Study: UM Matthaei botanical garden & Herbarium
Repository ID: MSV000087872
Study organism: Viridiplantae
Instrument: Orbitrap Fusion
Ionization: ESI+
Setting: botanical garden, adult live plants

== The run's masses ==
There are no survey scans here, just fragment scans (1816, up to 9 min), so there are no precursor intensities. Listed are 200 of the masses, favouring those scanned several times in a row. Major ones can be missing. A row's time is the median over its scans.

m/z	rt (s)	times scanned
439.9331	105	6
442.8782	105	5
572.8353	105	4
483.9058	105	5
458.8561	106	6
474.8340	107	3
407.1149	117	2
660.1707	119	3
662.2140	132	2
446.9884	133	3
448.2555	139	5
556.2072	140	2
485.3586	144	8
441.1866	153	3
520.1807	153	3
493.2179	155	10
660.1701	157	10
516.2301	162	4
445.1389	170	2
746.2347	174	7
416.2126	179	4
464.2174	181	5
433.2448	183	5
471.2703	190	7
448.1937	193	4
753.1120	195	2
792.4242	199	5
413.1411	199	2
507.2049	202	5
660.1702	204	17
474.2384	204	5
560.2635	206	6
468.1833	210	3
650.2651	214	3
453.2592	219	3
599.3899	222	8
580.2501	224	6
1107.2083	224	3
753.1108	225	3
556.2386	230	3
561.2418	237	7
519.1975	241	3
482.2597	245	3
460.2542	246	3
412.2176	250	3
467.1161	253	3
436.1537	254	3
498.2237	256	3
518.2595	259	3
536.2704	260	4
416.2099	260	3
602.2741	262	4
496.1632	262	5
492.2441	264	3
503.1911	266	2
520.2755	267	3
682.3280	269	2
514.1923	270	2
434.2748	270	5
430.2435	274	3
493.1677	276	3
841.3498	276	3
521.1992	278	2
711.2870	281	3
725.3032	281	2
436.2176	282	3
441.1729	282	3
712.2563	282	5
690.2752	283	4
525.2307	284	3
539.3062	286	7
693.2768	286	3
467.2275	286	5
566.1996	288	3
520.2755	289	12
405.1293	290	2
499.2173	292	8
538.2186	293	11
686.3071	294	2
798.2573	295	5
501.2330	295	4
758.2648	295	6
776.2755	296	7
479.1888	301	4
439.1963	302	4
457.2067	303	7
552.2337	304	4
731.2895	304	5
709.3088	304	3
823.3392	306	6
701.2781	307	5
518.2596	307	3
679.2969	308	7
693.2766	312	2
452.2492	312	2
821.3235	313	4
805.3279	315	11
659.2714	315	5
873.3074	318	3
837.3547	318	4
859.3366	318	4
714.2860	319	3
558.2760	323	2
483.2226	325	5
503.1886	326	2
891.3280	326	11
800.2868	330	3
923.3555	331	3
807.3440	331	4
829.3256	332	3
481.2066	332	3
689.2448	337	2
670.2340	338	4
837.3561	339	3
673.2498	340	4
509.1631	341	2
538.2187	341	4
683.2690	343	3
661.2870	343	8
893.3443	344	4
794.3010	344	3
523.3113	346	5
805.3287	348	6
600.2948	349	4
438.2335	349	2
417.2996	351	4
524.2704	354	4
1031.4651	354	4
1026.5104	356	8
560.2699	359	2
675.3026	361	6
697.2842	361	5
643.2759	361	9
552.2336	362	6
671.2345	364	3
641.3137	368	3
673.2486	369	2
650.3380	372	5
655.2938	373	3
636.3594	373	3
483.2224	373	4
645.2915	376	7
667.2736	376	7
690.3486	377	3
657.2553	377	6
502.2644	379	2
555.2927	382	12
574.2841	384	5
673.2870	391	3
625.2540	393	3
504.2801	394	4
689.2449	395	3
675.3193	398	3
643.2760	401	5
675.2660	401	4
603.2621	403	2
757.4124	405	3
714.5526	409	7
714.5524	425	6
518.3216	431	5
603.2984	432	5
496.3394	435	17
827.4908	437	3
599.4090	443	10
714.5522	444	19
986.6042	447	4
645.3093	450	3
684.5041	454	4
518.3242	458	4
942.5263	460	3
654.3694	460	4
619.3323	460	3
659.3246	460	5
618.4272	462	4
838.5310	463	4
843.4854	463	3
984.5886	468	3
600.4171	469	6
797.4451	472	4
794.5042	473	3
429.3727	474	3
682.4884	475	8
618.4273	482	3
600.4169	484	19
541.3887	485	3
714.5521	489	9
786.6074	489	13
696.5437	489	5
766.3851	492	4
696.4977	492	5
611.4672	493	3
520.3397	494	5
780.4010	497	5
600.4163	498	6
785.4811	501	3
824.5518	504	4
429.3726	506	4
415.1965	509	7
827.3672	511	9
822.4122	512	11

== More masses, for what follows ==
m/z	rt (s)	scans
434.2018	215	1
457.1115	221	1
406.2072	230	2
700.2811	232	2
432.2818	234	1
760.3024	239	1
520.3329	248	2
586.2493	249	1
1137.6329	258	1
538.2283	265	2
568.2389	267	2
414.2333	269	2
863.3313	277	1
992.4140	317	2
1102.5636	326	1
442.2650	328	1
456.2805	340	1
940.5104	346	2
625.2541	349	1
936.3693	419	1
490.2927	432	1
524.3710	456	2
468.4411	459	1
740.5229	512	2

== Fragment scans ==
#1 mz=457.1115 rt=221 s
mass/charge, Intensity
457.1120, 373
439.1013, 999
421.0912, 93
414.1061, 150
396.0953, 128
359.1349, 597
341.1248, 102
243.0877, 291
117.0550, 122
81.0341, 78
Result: [M+H]+, C17H21N4O9P, Cc1cc2nc3c(=O)[nH]c(=O)nc-3n(CC(O)C(O)C(O)COP(=O)(O)O)c2cc1C, flavin mononucleotide [level 2]. Belongs to Nucleosides, nucleotides, and analogues / Flavin nucleotides.
Fragment ions:
81.0341 = C5H5O+
117.0550 = C5H9O3+
243.0877 = C12H11N4O2+ (*n1c2nc(=O)[nH]c(=O)c-2nc2cc(C)c(C)cc21)
359.1349 = C17H19N4O5+ (H3PO4 lost)
396.0953 = C16H19N3O7P+ (CH3NO2 lost)
414.1061 = C16H21N3O8P+ (HNCO lost)
421.0912 = C17H18N4O7P+ (2 H2O lost)
439.1013 = C17H20N4O8P+ (H2O lost)
457.1120 = C17H22N4O9P+ (precursor)

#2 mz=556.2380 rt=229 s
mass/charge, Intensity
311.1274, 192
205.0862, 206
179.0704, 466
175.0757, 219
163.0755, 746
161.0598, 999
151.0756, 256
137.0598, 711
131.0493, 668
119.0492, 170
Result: [M+NH4]+ of C26H34O12; a weak lead is COc1cc(C(OC2OC(CO)C(O)C(O)C2O)C(CO)Oc2ccc(C=CCO)cc2OC)ccc1O or something close to it. Estimated probability 0.53.
Fragment ions:
119.0492 = C8H7O+
131.0493 = C9H7O+
137.0598 = C8H9O2+
151.0756 = C9H11O2+
161.0598 = C10H9O2+
163.0755 = C10H11O2+
175.0757 = C11H11O2+
179.0704 = C10H11O3+
205.0862 = C12H13O3+

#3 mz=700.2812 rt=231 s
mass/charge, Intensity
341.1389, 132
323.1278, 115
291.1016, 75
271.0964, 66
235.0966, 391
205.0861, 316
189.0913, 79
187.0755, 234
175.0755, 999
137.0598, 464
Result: [M+NH4]+, C32H42O16, COc1cc(C2OCC3C(c4ccc(OC5OC(CO)C(O)C(O)C5O)c(OC)c4)OCC23)ccc1OC1OC(CO)C(O)C(O)C1O, Pinoresinol diglucoside [level 2] A positional isomer or stereoisomer could give the same spectrum. Compound class: Lignans, neolignans and related compounds > Lignan glycosides.
Fragment ions:
137.0598 = C8H9O2+
175.0755 = C11H11O2+
187.0755 = C12H11O2+
189.0913 = C12H13O2+
205.0861 = C12H13O3+
235.0966 = C13H15O4+
271.0964 = C16H15O4+
291.1016 = C19H15O3+
323.1278 = C20H19O4+
341.1389 = C20H21O5+

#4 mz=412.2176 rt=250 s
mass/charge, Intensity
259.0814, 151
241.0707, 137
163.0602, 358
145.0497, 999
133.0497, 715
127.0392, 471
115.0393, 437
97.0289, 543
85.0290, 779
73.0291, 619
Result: C17H30O10, seen as [M+NH4]+. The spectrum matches 3-Hexenylvicianoside, CCC=CCCOC1OC(COC2OCC(O)C(O)C2O)C(O)C(O)C1O (MSI level 2). No standard was run, so an isomer is possible. Class: Fatty Acyls.
Fragment ions:
73.0291 = C3H5O2+
85.0290 = C4H5O2+
97.0289 = C5H5O2+
115.0393 = C5H7O3+
127.0392 = C6H7O3+
133.0497 = C5H9O4+
145.0497 = C6H9O4+
163.0602 = C6H11O5+

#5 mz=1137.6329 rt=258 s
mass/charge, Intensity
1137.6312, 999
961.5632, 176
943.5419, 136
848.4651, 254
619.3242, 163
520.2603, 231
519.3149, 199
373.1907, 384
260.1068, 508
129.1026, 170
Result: [M+H]+ of C52H88N12O14S; a weak lead is CCC(C)C(NC(=O)C(CCC(N)=O)NC(=O)C(N)CCSC)C(=O)NC(Cc1ccccc1)C(=O)NC(C(=O)NC(CCCCN)C(=O)NC(C(=O)NC(CC(C)C)C(=O)NC(C(=O)NCC(=O)O)C(C)O)C(C)O)C(C)C or something close to it. Estimated probability 0.51.
Fragment ions:
129.1026 = C6H13N2O+
1137.6312 = C52H89N12O14S+ (precursor)

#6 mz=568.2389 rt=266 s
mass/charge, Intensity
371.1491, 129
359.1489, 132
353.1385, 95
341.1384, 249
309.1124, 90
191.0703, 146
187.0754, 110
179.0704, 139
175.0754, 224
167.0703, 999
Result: [M+NH4]+ of C27H34O12; a weak lead is Scorzonoside, COc1cc(C2Oc3c(OC)cc(C=CCO)cc3C2CO)cc(OC)c1OC1OC(CO)C(O)C(O)C1O or something close to it. Estimated probability 0.52. Class: 2-arylbenzofuran flavonoids.
Candidates for C27H34O12 [M+NH4]+, with the chance of each:
Scorzonoside, COc1cc(C2Oc3c(OC)cc(C=CCO)cc3C2CO)cc(OC)c1OC1OC(CO)C(O)C(O)C1O: 0.13
COc1cc(C2Oc3c(OC)cc(C=CCO)cc3C2COC2OC(CO)C(O)C(O)C2O)cc(OC)c1O: 0.04
other: 0.83
Fragment ions:
167.0703 = C9H11O3+
175.0754 = C11H11O2+
179.0704 = C10H11O3+
187.0754 = C12H11O2+
191.0703 = C11H11O3+
309.1124 = C19H17O4+
341.1384 = C20H21O5+
359.1489 = C20H23O6+
371.1491 = C21H23O6+

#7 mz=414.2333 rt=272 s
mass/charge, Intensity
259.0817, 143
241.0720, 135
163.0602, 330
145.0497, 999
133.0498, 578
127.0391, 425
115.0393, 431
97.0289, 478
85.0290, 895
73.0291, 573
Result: [M+NH4]+ of C17H32O10; a weak lead is hexyl 6-O-pentopyranosylhexopyranoside, CCCCCCOC1OC(COC2OCC(O)C(O)C2O)C(O)C(O)C1O or something close to it. Estimated probability 0.53. Class: Fatty Acyls.
Candidates for C17H32O10 [M+NH4]+, with the chance of each:
hexyl 6-O-pentopyranosylhexopyranoside, CCCCCCOC1OC(COC2OCC(O)C(O)C2O)C(O)C(O)C1O: 0.42
1-Hexanol arabinosylglucoside, CCCCCCOC1OC(COC2OC(CO)C(O)C2O)C(O)C(O)C1O: 0.09
other: 0.49
Fragment ions:
73.0291 = C3H5O2+
85.0290 = C4H5O2+
97.0289 = C5H5O2+
115.0393 = C5H7O3+
127.0391 = C6H7O3+
133.0498 = C5H9O4+
145.0497 = C6H9O4+
163.0602 = C6H11O5+

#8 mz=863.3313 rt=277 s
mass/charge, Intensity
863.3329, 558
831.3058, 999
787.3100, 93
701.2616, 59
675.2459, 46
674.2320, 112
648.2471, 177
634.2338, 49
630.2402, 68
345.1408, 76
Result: [M+Na]+ of C41H52N4O15; a weak lead is COC(=O)C1C(=O)c2c([nH]c(Cc3[nH]c(C=O)c(C)c3CCOC3OC(CO)C(O)C(O)C3O)c2C)C1c1[nH]c(CC2NC(=O)C(C(O)CO)=C2C)c(C)c1CCC(=O)O or something close to it. Estimated probability 0.63. Class: Tetrapyrroles and derivatives. Another ion of the same compound would help confirm this.
Fragment ions:
630.2402 = C28H40NO15+
674.2320 = C33H37N3NaO11+
831.3058 = C40H48N4NaO14+ (CH4O lost)
863.3329 = C41H52N4NaO15+ (precursor)

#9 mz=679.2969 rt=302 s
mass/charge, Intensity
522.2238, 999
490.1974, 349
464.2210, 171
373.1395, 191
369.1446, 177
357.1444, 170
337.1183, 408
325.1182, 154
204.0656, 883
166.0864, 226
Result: [M+H]+ of C35H42N4O10; best candidate, uncertain: Hv-NCC-1, COC(=O)C1C(=O)c2c([nH]c(Cc3[nH]c(C=O)c(C)c3CCO)c2C)C1c1[nH]c(CC2NC(=O)C(C(O)CO)=C2C)c(C)c1CCC(=O)O. Estimated probability 0.64. Class: Tetrapyrroles and derivatives.
Candidates for C35H42N4O10 [M+H]+, with the chance of each:
Hv-NCC-1, COC(=O)C1C(=O)c2c([nH]c(Cc3[nH]c(C=O)c(C)c3CCO)c2C)C1c1[nH]c(CC2NC(=O)C(C(O)CO)=C2C)c(C)c1CCC(=O)O: 0.64
other: 0.36
Fragment ions:
166.0864 = C9H12NO2+
204.0656 = C11H10NO3+
325.1182 = C18H17N2O4+
337.1183 = C19H17N2O4+
357.1444 = C19H21N2O5+
369.1446 = C20H21N2O5+
373.1395 = C19H21N2O6+
490.1974 = C27H28N3O6+
522.2238 = C28H32N3O7+

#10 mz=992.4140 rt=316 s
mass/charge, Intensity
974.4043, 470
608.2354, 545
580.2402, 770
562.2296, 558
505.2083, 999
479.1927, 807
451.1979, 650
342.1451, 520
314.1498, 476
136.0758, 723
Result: Putatively Legumenin (C50H57N9O13, [M+H]+): CC(C)C1NC(=O)C2NC(=O)C(Cc3ccc(O)cc3)NC(=O)C3CCCN3C(=O)C3CC(Oc4ccc(cc4)CC(NC1=O)C(=O)NC(C(C)O)C(=O)NC(C(=O)O)Cc1cn2c2ccccc12)C(=O)N3.
Fragment ions:
136.0758 = C8H10NO+ tyrosine immonium
314.1498 = C17H20N3O3+
342.1451 = C18H20N3O4+
974.4043 = C50H56N9O12+ (H2O lost)

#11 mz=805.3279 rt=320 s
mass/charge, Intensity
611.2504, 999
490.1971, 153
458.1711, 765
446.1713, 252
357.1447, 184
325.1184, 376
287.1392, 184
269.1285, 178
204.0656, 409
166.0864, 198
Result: [M+H]+ of Ep-PxB-5 (C41H48N4O13); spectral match. C1(C)=C(C=C)C(=O)NC1=Cc1[nH]c(C2c3[nH]c(Cc4[nH]c(C=O)c(C)c4CCOC4OC(CO)C(O)C(O)C4O)c(C)c3C(=O)C2C(=O)OC)c(CCC(=O)O)c1C No standard was run, so an isomer is possible.
Fragment ions:
166.0864 = C9H12NO2+
204.0656 = C11H10NO3+
269.1285 = C16H17N2O2+
287.1392 = C16H19N2O3+
325.1184 = C18H17N2O4+
357.1447 = C19H21N2O5+
446.1713 = C25H24N3O5+
458.1711 = C26H24N3O5+
490.1971 = C27H28N3O6+

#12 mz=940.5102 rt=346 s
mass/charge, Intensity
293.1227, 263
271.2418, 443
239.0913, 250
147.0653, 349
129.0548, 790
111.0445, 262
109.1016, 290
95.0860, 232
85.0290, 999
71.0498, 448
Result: Hexsose-deoxyHexose + Hexsose-deoxyHexose + C20H32, C=CC(C)(CCC=C(C)CCC=C(C)CCC=C(C)COC1OC(COC2OC(C)C(O)C(O)C2O)C(O)C(O)C1O)OC1OC(CO)C(OC2OC(C)C(O)C(O)C2O)C(O)C1O or a close isomer (C44H74O20, [M+NH4]+). Estimated probability 0.96. Class: Prenol lipids.
Fragment ions:
71.0498 = C4H7O+
85.0290 = C4H5O2+
95.0860 = C7H11+
109.1016 = C8H13+
111.0445 = C6H7O2+
129.0548 = C6H9O3+
147.0653 = C6H11O4+
239.0913 = C12H15O5+
271.2418 = C20H31+
293.1227 = C12H21O8+

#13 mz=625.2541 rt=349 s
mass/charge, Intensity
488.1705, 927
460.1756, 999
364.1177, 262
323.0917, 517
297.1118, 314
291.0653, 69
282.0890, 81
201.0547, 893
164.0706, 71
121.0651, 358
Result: [M+H]+ of C36H36N2O8; a weak lead is Cannabisin D, COc1cc(C2c3cc(O)c(OC)cc3C=C(C(=O)NCCc3ccc(O)cc3)C2C(=O)NCCc2ccc(O)cc2)ccc1O or something close to it. Estimated probability 0.52.
Candidates for C36H36N2O8 [M+H]+, with the chance of each:
Cannabisin D, COc1cc(C2c3cc(O)c(OC)cc3C=C(C(=O)NCCc3ccc(O)cc3)C2C(=O)NCCc2ccc(O)cc2)ccc1O: 0.32
COc1cc(C2c3cc(O)c(OC)cc3C(=CC(=O)NCCc3ccc(O)cc3)C2C(=O)NCCc2ccc(O)cc2)ccc1O: 0.08
Grossamide or its isomer, COc1cc(C2Oc3c(OC)cc(C=CC(=O)NCCc4ccc(O)cc4)cc3C2C(=O)NCCc2ccc(O)cc2)ccc1O: 0.06
Heliotropamide, COc1cc(C=C2C(=O)N(CCc3ccc(O)cc3)C(c3ccc(O)c(OC)c3)C2C(=O)NCCc2ccc(O)cc2)ccc1O: 0.03
COc1cc(C=C(C(=O)NCCc2ccc(O)cc2)C(=Cc2ccc(O)c(OC)c2)C(=O)NCCc2ccc(O)cc2)ccc1O: 0.03
other: 0.48
Fragment ions:
121.0651 = C8H9O+
164.0706 = C9H10NO2+
201.0547 = C12H9O3+
291.0653 = C18H11O4+
297.1118 = C18H17O4+
323.0917 = C19H15O5+
364.1177 = C21H18NO5+
460.1756 = C27H26NO6+
488.1705 = C28H26NO7+

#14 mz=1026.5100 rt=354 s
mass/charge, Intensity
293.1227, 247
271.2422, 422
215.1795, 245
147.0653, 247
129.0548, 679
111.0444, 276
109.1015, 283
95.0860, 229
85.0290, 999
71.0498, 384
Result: [M+NH4]+ of C47H76O23; a weak lead is C=CC(C)(CCC=C(C)CCC=C(C)CCC=C(C)COC1OC(COC(=O)CC(=O)O)C(OC2OC(C)C(O)C(O)C2O)C(O)C1O)OC1OC(CO)C(OC2OC(C)C(O)C(O)C2O)C(O)C1O or something close to it. Estimated probability 0.52. Class: Prenol lipids.
Candidates for C47H76O23 [M+NH4]+, with the chance of each:
C=CC(C)(CCC=C(C)CCC=C(C)CCC=C(C)COC1OC(COC(=O)CC(=O)O)C(OC2OC(C)C(O)C(O)C2O)C(O)C1O)OC1OC(CO)C(OC2OC(C)C(O)C(O)C2O)C(O)C1O: 0.40
Nicotianoside IV, C=CC(C)(CCC=C(C)CCC=C(C)CCC=C(C)COC1OC(CO)C(OC2OC(C)C(O)C(O)C2O)C(O)C1O)OC1OC(COC(=O)CC(=O)O)C(OC2OC(C)C(O)C(O)C2O)C(O)C1O: 0.14
other: 0.46
Fragment ions:
71.0498 = C4H7O+
85.0290 = C4H5O2+
95.0860 = C7H11+
109.1015 = C8H13+
111.0444 = C6H7O2+
129.0548 = C6H9O3+
147.0653 = C6H11O4+
215.1795 = C16H23+
271.2422 = C20H31+
293.1227 = C12H21O8+

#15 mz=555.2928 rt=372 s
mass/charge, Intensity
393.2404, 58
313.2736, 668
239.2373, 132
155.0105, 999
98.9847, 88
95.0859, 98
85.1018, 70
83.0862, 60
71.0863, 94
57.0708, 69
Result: Probably LPI 16:0, C25H49O12P, as [M+H-H2O]+. Estimated probability 0.72.
Fragment ions:
57.0708 = C4H9+
71.0863 = C5H11+
83.0862 = C6H11+
85.1018 = C6H13+
95.0859 = C7H11+
98.9847 = H4O4P+
155.0105 = C3H8O5P+
239.2373 = C16H31O+
313.2736 = C19H37O3+
393.2404 = C19H38O6P+

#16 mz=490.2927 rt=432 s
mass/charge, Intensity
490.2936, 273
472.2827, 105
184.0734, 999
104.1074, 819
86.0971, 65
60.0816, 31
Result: [M+H]+ of LPC 16:3, C24H44NO7P (rule-based lipid annotation). The chain is known only by its carbons and double bonds.
Fragment ions:
86.0971 = C5H12N+
104.1074 = C5H14NO+
184.0734 = C5H15NO4P+
472.2827 = C24H43NO6P+ (H2O lost)
490.2936 = C24H45NO7P+ (precursor)

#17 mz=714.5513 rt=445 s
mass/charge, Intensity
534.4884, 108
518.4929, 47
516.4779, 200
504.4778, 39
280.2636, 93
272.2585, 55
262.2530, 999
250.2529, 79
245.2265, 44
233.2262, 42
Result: Tentatively the lipid HexCer 34:2;O3 (C40H75NO9, [M+H]+). Estimated probability 0.63.
Fragment ions:
233.2262 = C17H29+
245.2265 = C18H29+
250.2529 = C17H32N+
262.2530 = C18H32N+
272.2585 = C16H34NO2+
280.2636 = C18H34NO+
516.4779 = C34H62NO2+
518.4929 = C34H64NO2+
534.4884 = C34H64NO3+

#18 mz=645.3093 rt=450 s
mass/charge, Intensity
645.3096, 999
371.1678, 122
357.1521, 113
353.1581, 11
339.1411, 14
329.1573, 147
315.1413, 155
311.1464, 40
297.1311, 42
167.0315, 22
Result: [M+Na]+ of C29H50O14; a weak lead is CCC(C)CCCC(=O)OC1C(OC2(CO)OC(COC(C)=O)C(O)C2O)OC(CO)C(O)C1OC(=O)CCCC(C)C or something close to it. Estimated probability 0.52. Class: Saccharolipids.
Candidates for C29H50O14 [M+Na]+, with the chance of each:
CCC(C)CCCC(=O)OC1C(OC2(CO)OC(COC(C)=O)C(O)C2O)OC(CO)C(O)C1OC(=O)CCCC(C)C: 0.17
other: 0.83
Fragment ions:
167.0315 = C6H8NaO4+
297.1311 = C13H22NaO6+
311.1464 = C14H24NaO6+
315.1413 = C13H24NaO7+
329.1573 = C14H26NaO7+
339.1411 = C15H24NaO7+
353.1581 = C16H26NaO7+
357.1521 = C15H26NaO8+
371.1678 = C16H28NaO8+
645.3096 = C29H50NaO14+ (precursor)

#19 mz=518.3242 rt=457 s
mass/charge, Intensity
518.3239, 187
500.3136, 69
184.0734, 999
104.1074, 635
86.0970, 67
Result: Level 3: LPC 18:3 | C26H48NO7P | [M+H]+.
Fragment ions:
86.0970 = C5H12N+
104.1074 = C5H14NO+
184.0734 = C5H15NO4P+
500.3136 = C26H47NO6P+ (H2O lost)
518.3239 = C26H49NO7P+ (precursor)

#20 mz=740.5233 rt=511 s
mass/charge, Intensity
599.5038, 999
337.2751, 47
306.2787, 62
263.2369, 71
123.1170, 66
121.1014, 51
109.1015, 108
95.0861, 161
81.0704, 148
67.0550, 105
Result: phosphatidylethanolamine; PE 36:4; C41H74NO8P; [M+H]+.
Fragment ions:
67.0550 = C5H7+
81.0704 = C6H9+
95.0861 = C7H11+
109.1015 = C8H13+
121.1014 = C9H13+
123.1170 = C9H15+
263.2369 = C18H31O+
306.2787 = C20H36NO+
337.2751 = C21H37O3+
599.5038 = C39H67O4+

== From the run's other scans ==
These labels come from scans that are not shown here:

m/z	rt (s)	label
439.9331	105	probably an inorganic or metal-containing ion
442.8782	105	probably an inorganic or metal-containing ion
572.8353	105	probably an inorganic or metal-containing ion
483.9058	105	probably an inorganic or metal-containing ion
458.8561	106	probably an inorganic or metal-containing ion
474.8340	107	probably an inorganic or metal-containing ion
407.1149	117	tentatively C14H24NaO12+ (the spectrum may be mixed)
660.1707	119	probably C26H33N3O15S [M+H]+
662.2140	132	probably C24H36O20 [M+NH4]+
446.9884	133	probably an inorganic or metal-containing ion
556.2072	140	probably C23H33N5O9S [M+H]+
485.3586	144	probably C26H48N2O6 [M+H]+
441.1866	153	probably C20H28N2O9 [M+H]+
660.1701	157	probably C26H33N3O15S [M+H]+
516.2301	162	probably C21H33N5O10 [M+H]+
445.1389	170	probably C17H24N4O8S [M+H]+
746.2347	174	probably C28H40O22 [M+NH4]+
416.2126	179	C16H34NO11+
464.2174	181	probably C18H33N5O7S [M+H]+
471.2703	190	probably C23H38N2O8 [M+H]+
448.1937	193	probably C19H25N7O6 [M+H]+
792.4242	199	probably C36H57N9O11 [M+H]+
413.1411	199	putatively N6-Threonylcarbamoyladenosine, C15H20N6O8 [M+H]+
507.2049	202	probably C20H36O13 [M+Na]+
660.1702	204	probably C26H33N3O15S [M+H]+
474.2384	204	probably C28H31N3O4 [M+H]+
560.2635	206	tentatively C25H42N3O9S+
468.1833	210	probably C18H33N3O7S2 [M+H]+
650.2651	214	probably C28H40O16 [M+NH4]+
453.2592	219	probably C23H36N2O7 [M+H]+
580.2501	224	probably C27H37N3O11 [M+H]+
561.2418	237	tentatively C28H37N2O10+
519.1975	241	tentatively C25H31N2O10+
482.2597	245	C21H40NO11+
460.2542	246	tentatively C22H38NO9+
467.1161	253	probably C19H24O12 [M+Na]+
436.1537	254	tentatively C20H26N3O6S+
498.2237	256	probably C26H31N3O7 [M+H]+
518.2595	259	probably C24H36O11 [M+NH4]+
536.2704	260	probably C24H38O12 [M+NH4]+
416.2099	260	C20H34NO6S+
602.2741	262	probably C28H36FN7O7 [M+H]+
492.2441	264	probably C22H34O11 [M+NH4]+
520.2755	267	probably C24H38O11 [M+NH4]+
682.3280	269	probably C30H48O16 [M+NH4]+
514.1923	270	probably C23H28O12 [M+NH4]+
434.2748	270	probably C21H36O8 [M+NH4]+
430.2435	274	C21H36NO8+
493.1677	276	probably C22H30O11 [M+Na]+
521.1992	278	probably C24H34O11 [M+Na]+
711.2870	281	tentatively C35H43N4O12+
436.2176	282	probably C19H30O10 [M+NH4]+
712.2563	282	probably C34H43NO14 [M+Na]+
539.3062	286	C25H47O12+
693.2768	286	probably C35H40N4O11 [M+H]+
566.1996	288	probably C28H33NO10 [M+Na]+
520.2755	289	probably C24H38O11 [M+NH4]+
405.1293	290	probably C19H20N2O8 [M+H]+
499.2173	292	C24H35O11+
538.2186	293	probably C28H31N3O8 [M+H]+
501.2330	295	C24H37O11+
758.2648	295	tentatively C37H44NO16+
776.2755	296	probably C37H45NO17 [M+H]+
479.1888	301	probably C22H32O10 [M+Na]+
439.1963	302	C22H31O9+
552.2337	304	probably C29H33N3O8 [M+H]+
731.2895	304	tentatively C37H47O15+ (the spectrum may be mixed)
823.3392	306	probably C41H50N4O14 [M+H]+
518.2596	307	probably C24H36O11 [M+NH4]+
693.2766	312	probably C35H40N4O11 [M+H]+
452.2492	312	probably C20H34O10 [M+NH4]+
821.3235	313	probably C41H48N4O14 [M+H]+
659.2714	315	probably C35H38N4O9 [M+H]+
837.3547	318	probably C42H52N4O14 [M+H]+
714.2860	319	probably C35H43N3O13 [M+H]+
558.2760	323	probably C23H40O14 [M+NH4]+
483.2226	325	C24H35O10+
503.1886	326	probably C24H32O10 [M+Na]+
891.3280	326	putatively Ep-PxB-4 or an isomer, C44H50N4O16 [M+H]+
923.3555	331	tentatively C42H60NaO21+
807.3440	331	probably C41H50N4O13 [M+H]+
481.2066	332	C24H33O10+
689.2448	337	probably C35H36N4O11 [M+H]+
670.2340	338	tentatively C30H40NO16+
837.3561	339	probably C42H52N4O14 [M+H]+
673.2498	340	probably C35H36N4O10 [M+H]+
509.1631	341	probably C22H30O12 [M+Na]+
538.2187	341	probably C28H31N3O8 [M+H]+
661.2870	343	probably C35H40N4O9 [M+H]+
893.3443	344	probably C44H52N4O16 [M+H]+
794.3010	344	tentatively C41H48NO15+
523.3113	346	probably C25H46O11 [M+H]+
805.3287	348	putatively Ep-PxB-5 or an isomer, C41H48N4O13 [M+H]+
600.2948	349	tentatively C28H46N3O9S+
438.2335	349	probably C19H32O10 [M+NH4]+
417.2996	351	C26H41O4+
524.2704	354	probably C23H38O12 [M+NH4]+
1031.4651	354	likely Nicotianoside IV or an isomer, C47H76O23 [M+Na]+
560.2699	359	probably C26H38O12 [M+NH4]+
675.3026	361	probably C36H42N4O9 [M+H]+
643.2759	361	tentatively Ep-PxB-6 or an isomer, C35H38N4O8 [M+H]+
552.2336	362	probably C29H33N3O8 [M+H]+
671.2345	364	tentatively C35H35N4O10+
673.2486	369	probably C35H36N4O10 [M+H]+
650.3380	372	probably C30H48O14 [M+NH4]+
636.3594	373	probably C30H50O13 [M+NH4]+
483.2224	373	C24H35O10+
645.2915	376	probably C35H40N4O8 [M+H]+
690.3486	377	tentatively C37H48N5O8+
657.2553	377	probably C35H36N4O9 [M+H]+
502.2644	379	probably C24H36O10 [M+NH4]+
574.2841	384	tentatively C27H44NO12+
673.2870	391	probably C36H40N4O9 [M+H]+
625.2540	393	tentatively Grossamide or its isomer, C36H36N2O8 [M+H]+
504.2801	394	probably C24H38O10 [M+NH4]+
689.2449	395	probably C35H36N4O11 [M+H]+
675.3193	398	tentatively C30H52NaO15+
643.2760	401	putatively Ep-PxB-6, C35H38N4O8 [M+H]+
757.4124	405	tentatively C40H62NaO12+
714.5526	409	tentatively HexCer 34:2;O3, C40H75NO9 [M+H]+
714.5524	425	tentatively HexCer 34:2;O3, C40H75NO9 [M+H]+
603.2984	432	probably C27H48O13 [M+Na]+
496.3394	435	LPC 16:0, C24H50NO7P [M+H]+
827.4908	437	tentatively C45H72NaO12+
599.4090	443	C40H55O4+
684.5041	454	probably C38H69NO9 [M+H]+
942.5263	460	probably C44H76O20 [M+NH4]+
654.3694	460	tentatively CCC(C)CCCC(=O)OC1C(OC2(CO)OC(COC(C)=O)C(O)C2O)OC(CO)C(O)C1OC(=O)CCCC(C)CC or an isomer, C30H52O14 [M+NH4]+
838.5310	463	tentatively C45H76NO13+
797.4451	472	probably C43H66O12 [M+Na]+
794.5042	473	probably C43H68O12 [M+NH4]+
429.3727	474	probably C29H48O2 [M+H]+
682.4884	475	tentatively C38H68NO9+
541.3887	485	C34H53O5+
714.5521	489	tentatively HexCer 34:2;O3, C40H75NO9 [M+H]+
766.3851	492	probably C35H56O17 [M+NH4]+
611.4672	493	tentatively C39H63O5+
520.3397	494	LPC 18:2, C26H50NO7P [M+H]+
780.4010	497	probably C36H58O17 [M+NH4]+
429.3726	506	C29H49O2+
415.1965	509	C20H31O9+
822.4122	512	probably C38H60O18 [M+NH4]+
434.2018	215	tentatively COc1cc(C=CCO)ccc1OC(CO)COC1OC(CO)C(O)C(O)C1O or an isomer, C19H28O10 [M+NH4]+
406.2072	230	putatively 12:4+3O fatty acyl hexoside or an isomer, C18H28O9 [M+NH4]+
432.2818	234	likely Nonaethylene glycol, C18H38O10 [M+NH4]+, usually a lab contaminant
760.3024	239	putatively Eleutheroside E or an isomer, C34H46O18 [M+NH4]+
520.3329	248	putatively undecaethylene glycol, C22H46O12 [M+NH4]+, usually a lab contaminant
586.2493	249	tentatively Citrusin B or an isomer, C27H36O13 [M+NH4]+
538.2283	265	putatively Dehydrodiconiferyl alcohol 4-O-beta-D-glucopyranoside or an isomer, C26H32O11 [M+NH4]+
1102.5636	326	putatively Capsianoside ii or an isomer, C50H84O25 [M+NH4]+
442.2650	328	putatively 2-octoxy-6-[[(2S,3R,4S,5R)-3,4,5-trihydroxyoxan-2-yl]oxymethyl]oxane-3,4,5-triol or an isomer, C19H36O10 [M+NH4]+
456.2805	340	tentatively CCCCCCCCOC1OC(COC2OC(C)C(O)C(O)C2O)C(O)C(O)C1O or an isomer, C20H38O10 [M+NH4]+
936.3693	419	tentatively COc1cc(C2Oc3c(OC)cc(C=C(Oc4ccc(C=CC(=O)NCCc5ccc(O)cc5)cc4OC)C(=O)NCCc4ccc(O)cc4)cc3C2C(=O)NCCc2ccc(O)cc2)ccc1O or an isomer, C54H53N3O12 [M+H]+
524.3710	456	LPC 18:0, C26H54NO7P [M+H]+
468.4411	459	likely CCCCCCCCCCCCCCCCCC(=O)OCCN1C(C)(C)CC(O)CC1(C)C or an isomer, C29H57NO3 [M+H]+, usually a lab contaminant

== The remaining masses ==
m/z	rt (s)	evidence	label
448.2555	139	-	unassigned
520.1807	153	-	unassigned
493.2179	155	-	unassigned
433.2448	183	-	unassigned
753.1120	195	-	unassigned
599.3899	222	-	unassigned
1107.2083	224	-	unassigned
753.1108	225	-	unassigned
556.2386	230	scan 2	tentatively COc1cc(C(OC2OC(CO)C(O)C(O)C2O)C(CO)Oc2ccc(C=CCO)cc2OC)ccc1O or an isomer, C26H34O12 [M+NH4]+
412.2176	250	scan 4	putatively 3-Hexenylvicianoside or an isomer, C17H30O10 [M+NH4]+
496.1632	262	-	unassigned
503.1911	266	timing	probably [M+H-H2O]+ of the molecule that gives 538.2283 (C26H32O11)
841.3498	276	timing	probably [M+H]+ of the molecule that gives 863.3313 (C41H52N4O15)
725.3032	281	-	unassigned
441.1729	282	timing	probably [M+Na]+ of the molecule that gives 436.2176 (C19H30O10)
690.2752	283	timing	probably [M+H]+ of the molecule that gives 712.2563 (C34H43NO14)
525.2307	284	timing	probably [M+Na]+ of the molecule that gives 520.2755 (C24H38O11)
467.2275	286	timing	probably [M+H-2H2O]+ of the molecule that gives 520.2755 (C24H38O11)
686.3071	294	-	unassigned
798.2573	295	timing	probably [M+Na]+ of the molecule that gives 776.2755 (C37H45NO17)
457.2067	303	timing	probably [M+H]+ of the molecule that gives 479.1888 (C22H32O10)
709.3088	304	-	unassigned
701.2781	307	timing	probably [M+Na]+ of the molecule that gives 679.2969 (tentatively Hv-NCC-1)
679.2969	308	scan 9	tentatively Hv-NCC-1, C35H42N4O10 [M+H]+
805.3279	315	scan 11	putatively Ep-PxB-5 or an isomer, C41H48N4O13 [M+H]+
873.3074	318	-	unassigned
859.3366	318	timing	probably [M+Na]+ of the molecule that gives 837.3547 (C42H52N4O14)
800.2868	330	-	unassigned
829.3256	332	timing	probably [M+Na]+ of the molecule that gives 807.3440 (C41H50N4O13)
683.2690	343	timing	probably [M+Na]+ of the molecule that gives 661.2870 (C35H40N4O9)
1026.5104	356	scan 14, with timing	tentatively C=CC(C)(CCC=C(C)CCC=C(C)CCC=C(C)COC1OC(COC(=O)CC(=O)O)C(OC2OC(C)C(O)C(O)C2O)C(O)C1O)OC1OC(CO)C(OC2OC(C)C(O)C(O)C2O)C(O)C1O or an isomer, C47H76O23 [M+NH4]+, though it may just be [M+NH4]+ of the molecule that gives 1031.4651 (likely Nicotianoside IV or an isomer)
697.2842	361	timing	probably [M+Na]+ of the molecule that gives 675.3026 (C36H42N4O9)
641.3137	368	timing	probably [M+Na]+ of the molecule that gives 636.3594 (C30H50O13)
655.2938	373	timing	probably [M+Na]+ of the molecule that gives 650.3380 (C30H48O14)
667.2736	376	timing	probably [M+Na]+ of the molecule that gives 645.2915 (C35H40N4O8)
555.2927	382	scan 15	likely LPI 16:0, C25H49O12P [M+H-H2O]+
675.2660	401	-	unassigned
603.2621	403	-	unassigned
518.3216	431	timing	probably [M+Na]+ of the molecule that gives 496.3394 (LPC 16:0)
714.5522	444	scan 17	tentatively HexCer 34:2;O3, C40H75NO9 [M+H]+
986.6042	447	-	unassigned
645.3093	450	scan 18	tentatively CCC(C)CCCC(=O)OC1C(OC2(CO)OC(COC(C)=O)C(O)C2O)OC(CO)C(O)C1OC(=O)CCCC(C)C or an isomer, C29H50O14 [M+Na]+
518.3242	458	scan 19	LPC 18:3, C26H48NO7P [M+H]+
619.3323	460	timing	probably [M+H-H2O]+ of the molecule that gives 654.3694 (C30H52O14)
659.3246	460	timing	probably [M+Na]+ of the molecule that gives 654.3694 (C30H52O14)
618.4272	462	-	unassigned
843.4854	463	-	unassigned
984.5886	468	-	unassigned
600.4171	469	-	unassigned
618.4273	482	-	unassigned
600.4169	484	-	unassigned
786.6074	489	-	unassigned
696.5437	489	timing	probably [M+H-H2O]+ of the molecule that gives 714.5521 (tentatively HexCer 34:2;O3)
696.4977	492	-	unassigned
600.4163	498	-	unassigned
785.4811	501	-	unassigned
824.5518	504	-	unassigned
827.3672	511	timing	probably [M+Na]+ of the molecule that gives 822.4122 (C38H60O18)
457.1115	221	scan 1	putatively flavin mononucleotide, C17H21N4O9P [M+H]+
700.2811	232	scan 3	putatively Pinoresinol diglucoside or an isomer, C32H42O16 [M+NH4]+
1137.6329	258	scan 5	tentatively CCC(C)C(NC(=O)C(CCC(N)=O)NC(=O)C(N)CCSC)C(=O)NC(Cc1ccccc1)C(=O)NC(C(=O)NC(CCCCN)C(=O)NC(C(=O)NC(CC(C)C)C(=O)NC(C(=O)NCC(=O)O)C(C)O)C(C)O)C(C)C or an isomer, C52H88N12O14S [M+H]+
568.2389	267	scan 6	tentatively Scorzonoside or an isomer, C27H34O12 [M+NH4]+
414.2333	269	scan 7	tentatively hexyl 6-O-pentopyranosylhexopyranoside or an isomer, C17H32O10 [M+NH4]+
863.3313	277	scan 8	tentatively COC(=O)C1C(=O)c2c([nH]c(Cc3[nH]c(C=O)c(C)c3CCOC3OC(CO)C(O)C(O)C3O)c2C)C1c1[nH]c(CC2NC(=O)C(C(O)CO)=C2C)c(C)c1CCC(=O)O or an isomer, C41H52N4O15 [M+Na]+
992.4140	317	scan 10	putatively Legumenin, C50H57N9O13 [M+H]+
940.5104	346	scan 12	Hexsose-deoxyHexose + Hexsose-deoxyHexose + C20H32 or an isomer, C44H74O20 [M+NH4]+
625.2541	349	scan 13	tentatively Cannabisin D or an isomer, C36H36N2O8 [M+H]+
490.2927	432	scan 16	LPC 16:3, C24H44NO7P [M+H]+
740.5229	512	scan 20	PE 36:4, C41H74NO8P [M+H]+

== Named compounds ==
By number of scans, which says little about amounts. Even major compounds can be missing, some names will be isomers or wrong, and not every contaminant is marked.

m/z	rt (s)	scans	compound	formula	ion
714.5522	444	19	tentatively HexCer 34:2;O3	C40H75NO9	[M+H]+
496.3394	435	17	LPC 16:0	C24H50NO7P	[M+H]+
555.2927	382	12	likely LPI 16:0	C25H49O12P	[M+H-H2O]+
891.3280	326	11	putatively Ep-PxB-4 or an isomer	C44H50N4O16	[M+H]+
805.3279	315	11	putatively Ep-PxB-5 or an isomer	C41H48N4O13	[M+H]+
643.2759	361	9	tentatively Ep-PxB-6 or an isomer	C35H38N4O8	[M+H]+
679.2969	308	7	tentatively Hv-NCC-1	C35H42N4O10	[M+H]+
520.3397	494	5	LPC 18:2	C26H50NO7P	[M+H]+
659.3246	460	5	tentatively CCC(C)CCCC(=O)OC1C(OC2(CO)OC(COC(C)=O)C(O)C2O)OC(CO)C(O)C1OC(=O)CCCC(C)CC or an isomer	C30H52O14	probably [M+Na]+
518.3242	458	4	LPC 18:3	C26H48NO7P	[M+H]+
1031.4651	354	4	likely Nicotianoside IV or an isomer	C47H76O23	[M+Na]+
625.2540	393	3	tentatively Grossamide or its isomer	C36H36N2O8	[M+H]+
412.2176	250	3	putatively 3-Hexenylvicianoside or an isomer	C17H30O10	[M+NH4]+
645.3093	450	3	tentatively CCC(C)CCCC(=O)OC1C(OC2(CO)OC(COC(C)=O)C(O)C2O)OC(CO)C(O)C1OC(=O)CCCC(C)C or an isomer	C29H50O14	[M+Na]+
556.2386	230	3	tentatively COc1cc(C(OC2OC(CO)C(O)C(O)C2O)C(CO)Oc2ccc(C=CCO)cc2OC)ccc1O or an isomer	C26H34O12	[M+NH4]+
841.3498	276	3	tentatively COC(=O)C1C(=O)c2c([nH]c(Cc3[nH]c(C=O)c(C)c3CCOC3OC(CO)C(O)C(O)C3O)c2C)C1c1[nH]c(CC2NC(=O)C(C(O)CO)=C2C)c(C)c1CCC(=O)O or an isomer	C41H52N4O15	probably [M+H]+
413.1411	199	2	putatively N6-Threonylcarbamoyladenosine	C15H20N6O8	[M+H]+
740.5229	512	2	PE 36:4	C41H74NO8P	[M+H]+
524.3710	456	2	LPC 18:0	C26H54NO7P	[M+H]+
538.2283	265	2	putatively Dehydrodiconiferyl alcohol 4-O-beta-D-glucopyranoside or an isomer	C26H32O11	[M+NH4]+
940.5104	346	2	Hexsose-deoxyHexose + Hexsose-deoxyHexose + C20H32 or an isomer	C44H74O20	[M+NH4]+
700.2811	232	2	putatively Pinoresinol diglucoside or an isomer	C32H42O16	[M+NH4]+
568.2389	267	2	tentatively Scorzonoside or an isomer	C27H34O12	[M+NH4]+
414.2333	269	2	tentatively hexyl 6-O-pentopyranosylhexopyranoside or an isomer	C17H32O10	[M+NH4]+
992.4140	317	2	putatively Legumenin	C50H57N9O13	[M+H]+
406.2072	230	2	putatively 12:4+3O fatty acyl hexoside or an isomer	C18H28O9	[M+NH4]+
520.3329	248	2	putatively undecaethylene glycol, usually a lab contaminant	C22H46O12	[M+NH4]+
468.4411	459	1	likely CCCCCCCCCCCCCCCCCC(=O)OCCN1C(C)(C)CC(O)CC1(C)C or an isomer, usually a lab contaminant	C29H57NO3	[M+H]+
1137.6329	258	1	tentatively CCC(C)C(NC(=O)C(CCC(N)=O)NC(=O)C(N)CCSC)C(=O)NC(Cc1ccccc1)C(=O)NC(C(=O)NC(CCCCN)C(=O)NC(C(=O)NC(CC(C)C)C(=O)NC(C(=O)NCC(=O)O)C(C)O)C(C)O)C(C)C or an isomer	C52H88N12O14S	[M+H]+
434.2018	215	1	tentatively COc1cc(C=CCO)ccc1OC(CO)COC1OC(CO)C(O)C(O)C1O or an isomer	C19H28O10	[M+NH4]+
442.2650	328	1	putatively 2-octoxy-6-[[(2S,3R,4S,5R)-3,4,5-trihydroxyoxan-2-yl]oxymethyl]oxane-3,4,5-triol or an isomer	C19H36O10	[M+NH4]+
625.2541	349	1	tentatively Cannabisin D or an isomer	C36H36N2O8	[M+H]+
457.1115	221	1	putatively flavin mononucleotide	C17H21N4O9P	[M+H]+
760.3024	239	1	putatively Eleutheroside E or an isomer	C34H46O18	[M+NH4]+
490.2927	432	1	LPC 16:3	C24H44NO7P	[M+H]+
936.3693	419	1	tentatively COc1cc(C2Oc3c(OC)cc(C=C(Oc4ccc(C=CC(=O)NCCc5ccc(O)cc5)cc4OC)C(=O)NCCc4ccc(O)cc4)cc3C2C(=O)NCCc2ccc(O)cc2)ccc1O or an isomer	C54H53N3O12	[M+H]+
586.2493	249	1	tentatively Citrusin B or an isomer	C27H36O13	[M+NH4]+
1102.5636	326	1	putatively Capsianoside ii or an isomer	C50H84O25	[M+NH4]+
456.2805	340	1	tentatively CCCCCCCCOC1OC(COC2OC(C)C(O)C(O)C2O)C(O)C(O)C1O or an isomer	C20H38O10	[M+NH4]+
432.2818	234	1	likely Nonaethylene glycol, usually a lab contaminant	C18H38O10	[M+NH4]+